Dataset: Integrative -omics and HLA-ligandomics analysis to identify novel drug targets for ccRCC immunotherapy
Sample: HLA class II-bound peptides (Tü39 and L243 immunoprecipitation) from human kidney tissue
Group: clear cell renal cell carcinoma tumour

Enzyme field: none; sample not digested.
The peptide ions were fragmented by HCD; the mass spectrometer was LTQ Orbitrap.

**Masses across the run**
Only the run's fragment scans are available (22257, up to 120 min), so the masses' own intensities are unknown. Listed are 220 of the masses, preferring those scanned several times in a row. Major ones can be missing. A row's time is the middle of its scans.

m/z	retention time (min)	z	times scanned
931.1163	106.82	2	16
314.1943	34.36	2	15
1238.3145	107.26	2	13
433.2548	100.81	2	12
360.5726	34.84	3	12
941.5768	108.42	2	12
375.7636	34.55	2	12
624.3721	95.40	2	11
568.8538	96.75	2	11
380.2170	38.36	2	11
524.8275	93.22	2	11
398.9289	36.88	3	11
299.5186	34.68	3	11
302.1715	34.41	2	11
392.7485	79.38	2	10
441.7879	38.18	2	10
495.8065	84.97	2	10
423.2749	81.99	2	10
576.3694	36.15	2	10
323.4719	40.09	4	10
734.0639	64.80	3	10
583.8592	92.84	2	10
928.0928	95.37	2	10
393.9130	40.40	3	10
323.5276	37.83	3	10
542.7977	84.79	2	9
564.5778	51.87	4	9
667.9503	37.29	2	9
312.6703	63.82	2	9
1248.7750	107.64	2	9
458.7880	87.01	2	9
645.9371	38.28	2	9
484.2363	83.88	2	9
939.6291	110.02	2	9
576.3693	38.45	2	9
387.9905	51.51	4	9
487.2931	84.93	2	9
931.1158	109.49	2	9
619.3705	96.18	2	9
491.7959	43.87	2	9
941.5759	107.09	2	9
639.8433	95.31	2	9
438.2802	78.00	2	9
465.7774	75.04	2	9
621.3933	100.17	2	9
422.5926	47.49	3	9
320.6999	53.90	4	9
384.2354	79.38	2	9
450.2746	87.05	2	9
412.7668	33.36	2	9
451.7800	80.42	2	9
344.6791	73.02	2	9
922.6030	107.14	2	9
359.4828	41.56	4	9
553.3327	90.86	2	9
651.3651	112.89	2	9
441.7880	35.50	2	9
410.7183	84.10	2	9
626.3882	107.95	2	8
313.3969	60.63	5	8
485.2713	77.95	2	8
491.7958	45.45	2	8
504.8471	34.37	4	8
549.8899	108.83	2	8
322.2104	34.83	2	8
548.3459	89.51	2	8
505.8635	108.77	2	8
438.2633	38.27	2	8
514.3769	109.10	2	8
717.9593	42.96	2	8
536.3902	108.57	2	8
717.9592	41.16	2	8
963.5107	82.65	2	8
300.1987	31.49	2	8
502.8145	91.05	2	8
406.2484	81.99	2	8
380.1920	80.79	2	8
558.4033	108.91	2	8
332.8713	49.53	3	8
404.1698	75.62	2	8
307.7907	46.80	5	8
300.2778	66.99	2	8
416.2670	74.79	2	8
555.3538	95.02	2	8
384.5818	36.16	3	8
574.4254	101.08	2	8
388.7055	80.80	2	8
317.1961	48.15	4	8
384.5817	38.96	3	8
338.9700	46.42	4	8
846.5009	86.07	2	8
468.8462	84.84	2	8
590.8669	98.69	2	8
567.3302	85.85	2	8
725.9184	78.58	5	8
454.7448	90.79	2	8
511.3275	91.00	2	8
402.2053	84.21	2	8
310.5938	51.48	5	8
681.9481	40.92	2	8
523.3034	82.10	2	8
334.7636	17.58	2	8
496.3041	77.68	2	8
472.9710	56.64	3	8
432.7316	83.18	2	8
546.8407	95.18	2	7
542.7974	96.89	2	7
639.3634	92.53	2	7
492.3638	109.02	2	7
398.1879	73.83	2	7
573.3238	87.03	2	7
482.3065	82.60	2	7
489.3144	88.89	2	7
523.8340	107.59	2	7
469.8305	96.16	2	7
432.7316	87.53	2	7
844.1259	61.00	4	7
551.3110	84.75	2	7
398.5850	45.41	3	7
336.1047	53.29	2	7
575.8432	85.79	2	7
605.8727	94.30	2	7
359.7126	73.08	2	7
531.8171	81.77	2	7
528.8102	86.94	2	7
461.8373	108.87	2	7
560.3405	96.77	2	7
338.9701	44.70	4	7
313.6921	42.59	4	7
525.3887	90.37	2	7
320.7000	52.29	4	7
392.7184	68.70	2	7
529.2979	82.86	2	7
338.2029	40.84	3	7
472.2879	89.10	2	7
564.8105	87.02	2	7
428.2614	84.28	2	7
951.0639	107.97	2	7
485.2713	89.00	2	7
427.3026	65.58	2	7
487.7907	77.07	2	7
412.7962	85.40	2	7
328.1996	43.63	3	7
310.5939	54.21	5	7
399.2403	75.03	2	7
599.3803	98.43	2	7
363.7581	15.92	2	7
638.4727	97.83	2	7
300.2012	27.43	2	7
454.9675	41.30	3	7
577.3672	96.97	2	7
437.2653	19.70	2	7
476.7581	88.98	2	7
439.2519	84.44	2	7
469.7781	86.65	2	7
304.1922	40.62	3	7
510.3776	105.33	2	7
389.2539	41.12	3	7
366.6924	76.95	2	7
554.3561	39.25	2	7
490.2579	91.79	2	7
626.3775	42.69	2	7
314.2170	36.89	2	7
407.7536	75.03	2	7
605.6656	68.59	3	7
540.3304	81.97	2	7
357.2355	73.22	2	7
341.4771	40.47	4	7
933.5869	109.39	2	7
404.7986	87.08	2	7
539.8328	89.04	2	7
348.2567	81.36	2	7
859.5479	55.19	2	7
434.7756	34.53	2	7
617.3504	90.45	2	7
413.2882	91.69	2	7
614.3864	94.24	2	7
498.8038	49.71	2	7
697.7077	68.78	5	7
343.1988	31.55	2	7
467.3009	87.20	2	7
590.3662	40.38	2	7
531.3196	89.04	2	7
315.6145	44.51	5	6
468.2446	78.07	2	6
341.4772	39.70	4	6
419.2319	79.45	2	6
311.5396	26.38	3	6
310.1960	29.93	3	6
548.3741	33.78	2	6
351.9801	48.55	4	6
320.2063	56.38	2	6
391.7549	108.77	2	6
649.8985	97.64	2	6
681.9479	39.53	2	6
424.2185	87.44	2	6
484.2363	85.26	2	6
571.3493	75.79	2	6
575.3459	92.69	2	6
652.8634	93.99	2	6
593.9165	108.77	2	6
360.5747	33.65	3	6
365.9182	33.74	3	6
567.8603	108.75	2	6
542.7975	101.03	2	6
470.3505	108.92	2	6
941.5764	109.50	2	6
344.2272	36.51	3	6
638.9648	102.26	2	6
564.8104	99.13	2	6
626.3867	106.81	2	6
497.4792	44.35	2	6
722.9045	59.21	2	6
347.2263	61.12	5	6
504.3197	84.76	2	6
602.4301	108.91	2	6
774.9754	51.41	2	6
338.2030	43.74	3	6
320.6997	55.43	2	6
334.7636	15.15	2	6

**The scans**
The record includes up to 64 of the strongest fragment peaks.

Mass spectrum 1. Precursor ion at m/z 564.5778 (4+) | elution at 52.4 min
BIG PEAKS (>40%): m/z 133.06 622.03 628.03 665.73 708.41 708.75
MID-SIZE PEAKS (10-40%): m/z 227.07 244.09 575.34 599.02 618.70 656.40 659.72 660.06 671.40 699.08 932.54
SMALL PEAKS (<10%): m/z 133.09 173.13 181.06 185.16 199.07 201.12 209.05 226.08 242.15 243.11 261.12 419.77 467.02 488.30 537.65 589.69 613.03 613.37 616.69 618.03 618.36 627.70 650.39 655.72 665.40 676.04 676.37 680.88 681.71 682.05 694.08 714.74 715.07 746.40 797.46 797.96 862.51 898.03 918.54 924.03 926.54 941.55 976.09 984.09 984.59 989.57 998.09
Call: IVGGRKARPRQFPFLASIQN, probability 0.99
Protein: Azurocidin (AZU1, P20160)
Peak assignments: 133.06 is y1 | 173.13 is int SI-CO | 185.16 is a2 | 201.12 is int SI | 242.15 is int IQ | 243.11 is y2-H2O | 244.09 is y2-NH3 | 261.12 is y2 | 419.77 is b8^2 | 537.65 is b14^3 | 575.34 is b15^3 | 599.02 is b16^3 | 628.03 is b17^3 | 665.73 is b18^3 | 681.71 is y18^3 | 682.05 is y18^3 iso1 | 708.41 is b19^3 | 708.75 is b19^3 iso1 | 714.74 is y19^3 | 715.07 is y19^3 iso1 | 797.46 is b14-NH3^2 | 797.96 is b14-NH3^2 iso1 | 862.51 is b15^2 | 898.03 is b16^2 | 932.54 is b17-H2O^2 | 941.55 is b17^2 | 989.57 is b18-NH3^2 | 998.09 is b18^2

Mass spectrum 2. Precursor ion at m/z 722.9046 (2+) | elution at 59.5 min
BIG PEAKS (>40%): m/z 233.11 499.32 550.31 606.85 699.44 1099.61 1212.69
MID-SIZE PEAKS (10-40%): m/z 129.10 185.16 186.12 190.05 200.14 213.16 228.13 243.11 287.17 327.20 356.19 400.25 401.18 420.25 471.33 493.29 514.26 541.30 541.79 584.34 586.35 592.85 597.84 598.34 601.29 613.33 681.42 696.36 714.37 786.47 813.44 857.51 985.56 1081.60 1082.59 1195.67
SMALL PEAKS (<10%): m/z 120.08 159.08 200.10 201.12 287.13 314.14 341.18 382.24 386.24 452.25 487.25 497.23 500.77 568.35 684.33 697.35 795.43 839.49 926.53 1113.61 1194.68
Call: TGKLVSLSAQNLVD, probability 0.99
Protein: Cathepsin S (CTSS, P25774)
Peak assignments: 159.08 is b2 | 185.16 is int LV-CO | 186.12 is int GK | 200.10 is int AQ | 200.14 is int NL-CO | 201.12 is int SL | 213.16 is int LV | 228.13 is int NL | 233.11 is y2 | 243.11 is int QN | 287.13 is int SAQ | 287.17 is b3 | 314.14 is int AQN | 327.20 is int NLV | 356.19 is int QNL | 382.24 is b4-H2O | 400.25 is b4 | 401.18 is int SAQN | 420.25 is b9-H2O^2 | 471.33 is a5 | 493.29 is b10^2 | 499.32 is b5 | 541.30 is b11-H2O^2 | 541.79 is b11-NH3^2 | 550.31 is b11^2 | 568.35 is b6-H2O | 586.35 is b6 | 597.84 is b12-H2O^2 | 598.34 is b12-NH3^2 | 606.85 is b12^2 | 681.42 is b7-H2O | 699.44 is b7 | 786.47 is b8 | 839.49 is b9-H2O | 857.51 is b9 | 985.56 is b10 | 1081.60 is b11-H2O | 1082.59 is b11-NH3 | 1099.61 is b11 | 1194.68 is b12-H2O | 1195.67 is b12-NH3 | 1212.69 is b12

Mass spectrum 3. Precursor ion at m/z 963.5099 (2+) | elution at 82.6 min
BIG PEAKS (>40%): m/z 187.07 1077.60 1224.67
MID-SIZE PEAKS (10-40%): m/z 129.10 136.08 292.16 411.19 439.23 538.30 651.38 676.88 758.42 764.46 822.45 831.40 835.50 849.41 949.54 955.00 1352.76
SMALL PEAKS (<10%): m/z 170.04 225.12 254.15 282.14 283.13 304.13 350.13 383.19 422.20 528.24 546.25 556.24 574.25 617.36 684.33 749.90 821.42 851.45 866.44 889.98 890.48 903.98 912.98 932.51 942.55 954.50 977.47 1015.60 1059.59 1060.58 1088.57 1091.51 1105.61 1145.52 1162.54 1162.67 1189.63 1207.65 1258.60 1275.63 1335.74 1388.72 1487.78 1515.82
Call: [Gln->pyro-Glu]-QLGEYKFQNALLVRYT, probability 0.99
Protein: Albumin (ALB, P02768)
Peak assignments: 136.08 is imm. Y | 187.07 is int GE | 225.12 is b2 | 254.15 is a3 | 282.14 is b3 | 283.13 is y2 | 292.16 is int YK | 350.13 is int GEY | 383.19 is a4 | 411.19 is b4 | 422.20 is y3-NH3 | 439.23 is y3 | 538.30 is y4 | 546.25 is b9^2 | 556.24 is b5-H2O | 574.25 is b5 | 651.38 is y5 | 676.88 is y11^2 | 684.33 is b6-H2O | 749.90 is y12-NH3^2 | 758.42 is y12^2 | 764.46 is y6 | 821.42 is a7 | 822.45 is b14^2 | 831.40 is b7-H2O | 835.50 is y7 | 849.41 is b7 | 851.45 is y14^2 | 903.98 is b15^2 | 932.51 is y8-NH3 | 949.54 is y8 | 954.50 is parent-H2O^2 | 955.00 is parent-NH3^2 | 977.47 is b8 | 1059.59 is y9-H2O | 1060.58 is y9-NH3 | 1077.60 is y9 | 1091.51 is b9 | 1145.52 is b10-NH3 | 1162.54 is b10 | 1207.65 is y10-NH3 | 1224.67 is y10 | 1258.60 is b11-NH3 | 1275.63 is b11 | 1335.74 is y11-NH3 | 1352.76 is y11 | 1388.72 is b12 | 1487.78 is b13 | 1515.82 is y12

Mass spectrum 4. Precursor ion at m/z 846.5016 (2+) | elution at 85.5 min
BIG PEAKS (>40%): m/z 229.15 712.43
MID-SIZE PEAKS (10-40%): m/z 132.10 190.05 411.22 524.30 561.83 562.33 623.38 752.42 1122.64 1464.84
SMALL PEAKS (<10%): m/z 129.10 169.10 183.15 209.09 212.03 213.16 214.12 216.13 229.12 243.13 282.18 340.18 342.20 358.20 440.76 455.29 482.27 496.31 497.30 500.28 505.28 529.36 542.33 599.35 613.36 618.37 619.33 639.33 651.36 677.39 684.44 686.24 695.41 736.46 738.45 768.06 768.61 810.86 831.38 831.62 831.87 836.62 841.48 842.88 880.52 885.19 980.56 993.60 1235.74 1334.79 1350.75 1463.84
Call: VASKNVIPALELVEPI, probability 0.99
Protein: Prosaposin (PSAP, P07602)
Peak assignments: 132.10 is y1 | 169.10 is int PA | 213.16 is int VI | 214.12 is int NV | 216.13 is int SK | 229.12 is int VE | 229.15 is y2 | 243.13 is int LE | 282.18 is int IPA | 340.18 is y3-H2O | 342.20 is int ELV | 358.20 is y3 | 411.22 is int PALE | 440.76 is b9^2 | 455.29 is int KNVI | 482.27 is b5-H2O | 497.30 is b10^2 | 500.28 is b5 | 524.30 is int PALEL | 561.83 is b11^2 | 562.33 is b11^2 iso1 | 599.35 is b6 | 618.37 is b12^2 | 623.38 is int PALELV | 684.44 is a7 | 695.41 is b7-NH3 | 712.43 is b7 | 880.52 is b9 | 980.56 is y9 | 993.60 is b10 | 1122.64 is b11 | 1235.74 is b12 | 1334.79 is b13 | 1463.84 is b14 | 1464.84 is b14 iso1

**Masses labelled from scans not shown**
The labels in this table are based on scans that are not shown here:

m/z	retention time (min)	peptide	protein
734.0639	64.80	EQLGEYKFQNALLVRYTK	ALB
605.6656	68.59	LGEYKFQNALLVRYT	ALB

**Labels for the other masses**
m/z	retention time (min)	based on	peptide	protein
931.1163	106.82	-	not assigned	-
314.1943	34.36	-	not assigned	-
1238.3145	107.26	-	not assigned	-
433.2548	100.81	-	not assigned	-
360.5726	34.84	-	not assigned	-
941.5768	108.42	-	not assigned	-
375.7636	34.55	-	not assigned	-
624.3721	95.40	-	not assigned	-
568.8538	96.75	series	probably a PEG-type polymer or detergent, in a series 44.026 Da apart in neutral mass	-
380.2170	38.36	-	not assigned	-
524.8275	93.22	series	probably a PEG-type polymer or detergent, in a series 44.026 Da apart in neutral mass	-
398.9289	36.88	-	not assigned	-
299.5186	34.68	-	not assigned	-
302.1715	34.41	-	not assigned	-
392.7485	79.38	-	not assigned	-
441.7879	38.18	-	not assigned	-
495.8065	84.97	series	probably a PEG-type polymer or detergent, in a series 44.026 Da apart in neutral mass	-
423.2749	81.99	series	probably a PEG-type polymer or detergent, in a series 44.026 Da apart in neutral mass	-
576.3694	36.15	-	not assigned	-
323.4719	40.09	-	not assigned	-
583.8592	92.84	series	probably a PEG-type polymer or detergent, in a series 44.026 Da apart in neutral mass	-
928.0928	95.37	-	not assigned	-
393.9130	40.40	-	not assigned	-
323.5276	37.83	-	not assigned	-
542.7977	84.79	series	probably a PEG-type polymer or detergent, in a series 44.026 Da apart in neutral mass	-
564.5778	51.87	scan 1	IVGGRKARPRQFPFLASIQN	AZU1
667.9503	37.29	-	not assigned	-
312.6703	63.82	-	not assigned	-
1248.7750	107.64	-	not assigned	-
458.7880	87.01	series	probably a PEG-type polymer or detergent, in a series 44.026 Da apart in neutral mass	-
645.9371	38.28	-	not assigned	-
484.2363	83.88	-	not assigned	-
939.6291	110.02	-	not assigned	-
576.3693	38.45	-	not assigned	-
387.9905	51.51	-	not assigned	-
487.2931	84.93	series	probably a PEG-type polymer or detergent, in a series 44.026 Da apart in neutral mass	-
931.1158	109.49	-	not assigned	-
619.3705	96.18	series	probably a PEG-type polymer or detergent, in a series 44.026 Da apart in neutral mass	-
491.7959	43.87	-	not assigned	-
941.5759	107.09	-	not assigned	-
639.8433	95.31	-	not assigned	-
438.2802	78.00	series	probably a PEG-type polymer or detergent, in a series 44.026 Da apart in neutral mass	-
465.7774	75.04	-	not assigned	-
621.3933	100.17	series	probably a PEG-type polymer or detergent, in a series 44.026 Da apart in neutral mass	-
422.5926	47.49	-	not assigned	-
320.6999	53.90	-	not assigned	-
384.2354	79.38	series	probably a PEG-type polymer or detergent, in a series 44.026 Da apart in neutral mass	-
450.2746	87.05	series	probably a PEG-type polymer or detergent, in a series 44.026 Da apart in neutral mass	-
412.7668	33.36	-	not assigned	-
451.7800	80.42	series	probably a PEG-type polymer or detergent, in a series 44.026 Da apart in neutral mass	-
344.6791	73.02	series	probably a PEG-type polymer or detergent, in a series 44.026 Da apart in neutral mass	-
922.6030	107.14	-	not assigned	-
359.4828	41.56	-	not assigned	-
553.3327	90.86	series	probably a PEG-type polymer or detergent, in a series 44.026 Da apart in neutral mass	-
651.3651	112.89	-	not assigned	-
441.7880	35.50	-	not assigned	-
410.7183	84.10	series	probably a PEG-type polymer or detergent, in a series 44.026 Da apart in neutral mass	-
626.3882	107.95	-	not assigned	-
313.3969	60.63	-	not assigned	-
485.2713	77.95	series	probably a PEG-type polymer or detergent, in a series 44.026 Da apart in neutral mass	-
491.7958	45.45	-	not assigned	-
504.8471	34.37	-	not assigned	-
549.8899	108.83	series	probably a PEG-type polymer or detergent, in a series 44.026 Da apart in neutral mass	-
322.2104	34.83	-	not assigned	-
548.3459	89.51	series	probably a PEG-type polymer or detergent, in a series 44.026 Da apart in neutral mass	-
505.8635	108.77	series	probably a PEG-type polymer or detergent, in a series 44.026 Da apart in neutral mass	-
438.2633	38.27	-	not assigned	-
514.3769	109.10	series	probably a PEG-type polymer or detergent, in a series 44.026 Da apart in neutral mass	-
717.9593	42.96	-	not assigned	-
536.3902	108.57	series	probably a PEG-type polymer or detergent, in a series 44.026 Da apart in neutral mass	-
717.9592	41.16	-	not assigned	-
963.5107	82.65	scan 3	[Gln->pyro-Glu]-QLGEYKFQNALLVRYT	ALB
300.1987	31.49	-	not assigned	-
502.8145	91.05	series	probably a PEG-type polymer or detergent, in a series 44.026 Da apart in neutral mass	-
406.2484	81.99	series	probably a PEG-type polymer or detergent, in a series 44.026 Da apart in neutral mass	-
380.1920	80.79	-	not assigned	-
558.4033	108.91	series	probably a PEG-type polymer or detergent, in a series 44.026 Da apart in neutral mass	-
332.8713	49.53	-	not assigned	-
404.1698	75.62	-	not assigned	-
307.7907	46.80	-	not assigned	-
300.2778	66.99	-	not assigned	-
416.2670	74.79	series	probably a PEG-type polymer or detergent, in a series 44.026 Da apart in neutral mass	-
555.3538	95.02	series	probably a PEG-type polymer or detergent, in a series 44.026 Da apart in neutral mass	-
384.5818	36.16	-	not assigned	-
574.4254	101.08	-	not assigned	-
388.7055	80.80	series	probably a PEG-type polymer or detergent, in a series 44.026 Da apart in neutral mass	-
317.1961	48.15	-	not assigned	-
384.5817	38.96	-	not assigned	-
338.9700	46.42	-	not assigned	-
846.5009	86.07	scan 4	VASKNVIPALELVEPI	PSAP
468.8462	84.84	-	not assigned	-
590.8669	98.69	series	probably a PEG-type polymer or detergent, in a series 44.026 Da apart in neutral mass	-
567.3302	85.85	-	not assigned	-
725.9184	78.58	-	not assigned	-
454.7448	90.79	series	probably a PEG-type polymer or detergent, in a series 44.026 Da apart in neutral mass	-
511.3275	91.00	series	probably a PEG-type polymer or detergent, in a series 44.026 Da apart in neutral mass	-
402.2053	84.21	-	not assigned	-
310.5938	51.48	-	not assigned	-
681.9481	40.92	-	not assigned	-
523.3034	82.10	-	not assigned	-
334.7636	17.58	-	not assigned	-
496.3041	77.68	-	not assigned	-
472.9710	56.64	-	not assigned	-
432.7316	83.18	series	probably a PEG-type polymer or detergent, in a series 44.026 Da apart in neutral mass	-
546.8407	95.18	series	probably a PEG-type polymer or detergent, in a series 44.026 Da apart in neutral mass	-
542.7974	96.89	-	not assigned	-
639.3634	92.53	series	probably a PEG-type polymer or detergent, in a series 44.026 Da apart in neutral mass	-
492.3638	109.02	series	probably a PEG-type polymer or detergent, in a series 44.026 Da apart in neutral mass	-
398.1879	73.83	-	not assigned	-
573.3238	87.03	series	probably a PEG-type polymer or detergent, in a series 44.026 Da apart in neutral mass	-
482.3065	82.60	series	probably a PEG-type polymer or detergent, in a series 44.026 Da apart in neutral mass	-
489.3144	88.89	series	probably a PEG-type polymer or detergent, in a series 44.026 Da apart in neutral mass	-
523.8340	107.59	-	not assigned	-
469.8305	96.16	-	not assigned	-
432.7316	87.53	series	probably a PEG-type polymer or detergent, in a series 44.026 Da apart in neutral mass	-
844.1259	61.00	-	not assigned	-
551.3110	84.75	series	probably a PEG-type polymer or detergent, in a series 44.026 Da apart in neutral mass	-
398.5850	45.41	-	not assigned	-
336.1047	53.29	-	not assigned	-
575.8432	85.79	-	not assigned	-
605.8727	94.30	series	probably a PEG-type polymer or detergent, in a series 44.026 Da apart in neutral mass	-
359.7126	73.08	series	probably a PEG-type polymer or detergent, in a series 44.026 Da apart in neutral mass	-
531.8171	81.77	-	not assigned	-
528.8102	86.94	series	probably a PEG-type polymer or detergent, in a series 44.026 Da apart in neutral mass	-
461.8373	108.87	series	probably a PEG-type polymer or detergent, in a series 44.026 Da apart in neutral mass	-
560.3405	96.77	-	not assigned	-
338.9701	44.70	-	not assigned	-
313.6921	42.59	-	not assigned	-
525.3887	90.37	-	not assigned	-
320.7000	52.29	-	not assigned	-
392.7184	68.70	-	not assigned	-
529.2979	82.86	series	probably a PEG-type polymer or detergent, in a series 44.026 Da apart in neutral mass	-
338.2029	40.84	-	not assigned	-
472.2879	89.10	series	probably a PEG-type polymer or detergent, in a series 44.026 Da apart in neutral mass	-
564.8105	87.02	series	probably a PEG-type polymer or detergent, in a series 44.026 Da apart in neutral mass	-
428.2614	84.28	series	probably a PEG-type polymer or detergent, in a series 44.026 Da apart in neutral mass	-
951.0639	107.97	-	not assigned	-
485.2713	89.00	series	probably a PEG-type polymer or detergent, in a series 44.026 Da apart in neutral mass	-
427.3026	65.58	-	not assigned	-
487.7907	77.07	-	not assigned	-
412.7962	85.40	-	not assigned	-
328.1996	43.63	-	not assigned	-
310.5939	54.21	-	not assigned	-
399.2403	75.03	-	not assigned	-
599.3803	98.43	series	probably a PEG-type polymer or detergent, in a series 44.026 Da apart in neutral mass	-
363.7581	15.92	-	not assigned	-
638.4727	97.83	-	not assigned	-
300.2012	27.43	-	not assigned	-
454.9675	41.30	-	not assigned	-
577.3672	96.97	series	probably a PEG-type polymer or detergent, in a series 44.026 Da apart in neutral mass	-
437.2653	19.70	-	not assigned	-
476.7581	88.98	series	probably a PEG-type polymer or detergent, in a series 44.026 Da apart in neutral mass	-
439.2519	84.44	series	probably a PEG-type polymer or detergent, in a series 44.026 Da apart in neutral mass	-
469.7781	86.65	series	probably a PEG-type polymer or detergent, in a series 44.026 Da apart in neutral mass	-
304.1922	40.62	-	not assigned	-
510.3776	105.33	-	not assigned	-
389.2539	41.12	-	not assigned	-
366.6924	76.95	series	probably a PEG-type polymer or detergent, in a series 44.026 Da apart in neutral mass	-
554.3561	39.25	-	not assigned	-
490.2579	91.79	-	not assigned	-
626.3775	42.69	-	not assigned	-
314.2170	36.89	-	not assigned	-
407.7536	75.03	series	probably a PEG-type polymer or detergent, in a series 44.026 Da apart in neutral mass	-
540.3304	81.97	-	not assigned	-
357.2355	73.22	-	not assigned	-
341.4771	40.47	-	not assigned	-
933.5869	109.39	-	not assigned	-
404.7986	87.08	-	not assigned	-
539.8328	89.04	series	probably a PEG-type polymer or detergent, in a series 44.026 Da apart in neutral mass	-
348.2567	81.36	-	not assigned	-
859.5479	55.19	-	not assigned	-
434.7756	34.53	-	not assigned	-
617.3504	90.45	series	probably a PEG-type polymer or detergent, in a series 44.026 Da apart in neutral mass	-
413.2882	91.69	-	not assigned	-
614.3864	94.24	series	probably a PEG-type polymer or detergent, in a series 44.026 Da apart in neutral mass	-
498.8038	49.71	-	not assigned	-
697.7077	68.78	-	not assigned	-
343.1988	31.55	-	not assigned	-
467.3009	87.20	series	probably a PEG-type polymer or detergent, in a series 44.026 Da apart in neutral mass	-
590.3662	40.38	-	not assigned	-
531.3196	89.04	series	probably a PEG-type polymer or detergent, in a series 44.026 Da apart in neutral mass	-
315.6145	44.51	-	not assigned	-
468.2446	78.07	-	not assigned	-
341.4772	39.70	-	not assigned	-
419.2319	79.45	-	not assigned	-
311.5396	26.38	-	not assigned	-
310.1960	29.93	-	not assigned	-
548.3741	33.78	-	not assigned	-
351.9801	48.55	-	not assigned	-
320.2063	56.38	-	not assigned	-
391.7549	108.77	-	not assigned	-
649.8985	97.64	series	probably a PEG-type polymer or detergent, in a series 44.026 Da apart in neutral mass	-
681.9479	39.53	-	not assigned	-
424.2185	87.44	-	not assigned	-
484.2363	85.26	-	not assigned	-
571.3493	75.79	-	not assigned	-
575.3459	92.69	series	probably a PEG-type polymer or detergent, in a series 44.026 Da apart in neutral mass	-
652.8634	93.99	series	probably a PEG-type polymer or detergent, in a series 44.026 Da apart in neutral mass	-
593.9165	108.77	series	probably a PEG-type polymer or detergent, in a series 44.026 Da apart in neutral mass	-
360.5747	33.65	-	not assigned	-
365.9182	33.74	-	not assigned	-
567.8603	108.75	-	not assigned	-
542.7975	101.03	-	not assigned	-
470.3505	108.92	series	probably a PEG-type polymer or detergent, in a series 44.026 Da apart in neutral mass	-
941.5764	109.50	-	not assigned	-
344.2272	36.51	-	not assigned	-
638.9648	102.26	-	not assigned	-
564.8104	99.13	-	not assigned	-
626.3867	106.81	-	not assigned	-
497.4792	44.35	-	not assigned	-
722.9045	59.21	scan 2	TGKLVSLSAQNLVD	CTSS
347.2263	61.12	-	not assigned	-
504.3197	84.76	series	probably a PEG-type polymer or detergent, in a series 44.026 Da apart in neutral mass	-
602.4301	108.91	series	probably a PEG-type polymer or detergent, in a series 44.026 Da apart in neutral mass	-
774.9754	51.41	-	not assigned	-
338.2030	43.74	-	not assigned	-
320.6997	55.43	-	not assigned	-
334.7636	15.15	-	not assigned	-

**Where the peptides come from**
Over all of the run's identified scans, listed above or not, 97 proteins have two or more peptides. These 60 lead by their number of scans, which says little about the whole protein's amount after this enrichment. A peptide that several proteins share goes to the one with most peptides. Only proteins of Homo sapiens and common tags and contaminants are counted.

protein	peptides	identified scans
Albumin (ALB, P02768)	18	108
Alpha-2-macroglobulin (A2M, P01023)	12	81
Azurocidin (AZU1, P20160)	5	43
Complement C3 (C3, P01024)	7	37
Complement C1r subcomponent (C1R, P00736)	10	29
Monocyte differentiation antigen CD14 (CD14, P08571)	6	29
Fibronectin (FN1, P02751)	13	24
Alkaline phosphatase, tissue-nonspecific isozyme (ALPL, P05186)	8	23
Probable serine carboxypeptidase CPVL (CPVL, Q9H3G5)	5	21
Fibrinogen beta chain (FGB, P02675)	6	20
Inter-alpha-trypsin inhibitor heavy chain H4 (ITIH4, Q14624)	11	19
Gelsolin (GSN, P06396)	6	18
Thrombospondin-1 (THBS1, P07996)	6	18
Keratin, type I cytoskeletal 9 (KRT9, P35527), a common contaminant	12	17
Vimentin (VIM, P08670)	10	17
Hemoglobin subunit alpha (HBA1, P69905)	9	17
Thymosin beta-4 (TMSB4X, P62328)	8	17
Apolipoprotein A-IV (APOA4, P06727)	7	17
Fibrinogen alpha chain (FGA, P02671)	5	17
Phosphoglycerate kinase 1 (PGK1, P00558)	5	16
Prosaposin (PSAP, P07602)	5	16
Ubiquitin carboxyl-terminal hydrolase isozyme L1 (UCHL1, P09936)	4	16
Immunoglobulin heavy constant mu (IGHM, P01871) (or a close relative)	7	15
Dihydrolipoyllysine-residue acetyltransferase component of pyruvate dehydrogenase complex, mitochondrial (DLAT, P10515)	5	14
Protein S100-A8 (S100A8, P05109)	5	14
Elongation factor 1-alpha 1 (EEF1A1, P68104) (or a close relative)	4	14
C-reactive protein (CRP, P02741)	6	12
Cathepsin B (CTSB, P07858)	4	12
Serpin H1 (SERPINH1, P50454)	3	12
Large ribosomal subunit protein eL8 (RPL7A, P62424)	6	11
Cathepsin S (CTSS, P25774)	2	11
Actin, cytoplasmic 1 (ACTB, P60709) (or a close relative)	5	10
Plasminogen activator inhibitor 1 (SERPINE1, P05121)	3	10
Histone H2A type 1-D (H2AC7, P20671) (or a close relative)	5	9
Lipopolysaccharide-binding protein (LBP, P18428)	5	9
Transforming growth factor-beta-induced protein ig-h3 (TGFBI, Q15582)	4	9
Protein disulfide-isomerase (P4HB, P07237)	4	9
Lysine--tRNA ligase (KARS1, Q15046)	3	9
Glyceraldehyde-3-phosphate dehydrogenase (GAPDH, P04406)	6	8
Calreticulin (CALR, P27797)	4	8
Histone H2B type 1-M (H2BC14, Q99879)	3	8
Prolow-density lipoprotein receptor-related protein 1 (LRP1, Q07954)	3	8
Immunoglobulin heavy variable 3-30-5 (IGHV3-30-5, P0DP03) (or a close relative)	3	7
Hemoglobin subunit beta (HBB, P68871)	3	7
Beta-casein (CSN2, P02666, Bos taurus), a common contaminant	3	7
Sulfhydryl oxidase 1 (QSOX1, O00391)	2	7
Disintegrin and metalloproteinase domain-containing protein 9 (ADAM9, Q13443)	2	7
Keratin, type I cytoskeletal 10 (KRT10, P13645), a common contaminant	5	6
Lysosome membrane protein 2 (SCARB2, Q14108)	4	6
Apolipoprotein A-II (APOA2, P02652)	3	6
Vacuolar protein sorting-associated protein 26A (VPS26A, O75436)	3	6
Sodium/potassium-transporting ATPase subunit alpha-1 (ATP1A1, P05023)	3	6
IgG receptor FcRn large subunit p51 (FCGRT, P55899)	3	6
HLA class II histocompatibility antigen gamma chain (CD74, P04233)	3	6
Major prion protein (PRNP, P04156)	2	6
Dermcidin (DCD, P81605), a common contaminant	2	6
Corneodesmosin (CDSN, Q15517), a common contaminant	2	6
Syntenin-1 (SDCBP, O00560)	3	5
Complement C1s subcomponent (C1S, P09871)	3	5
Alpha-enolase (ENO1, P06733)	3	5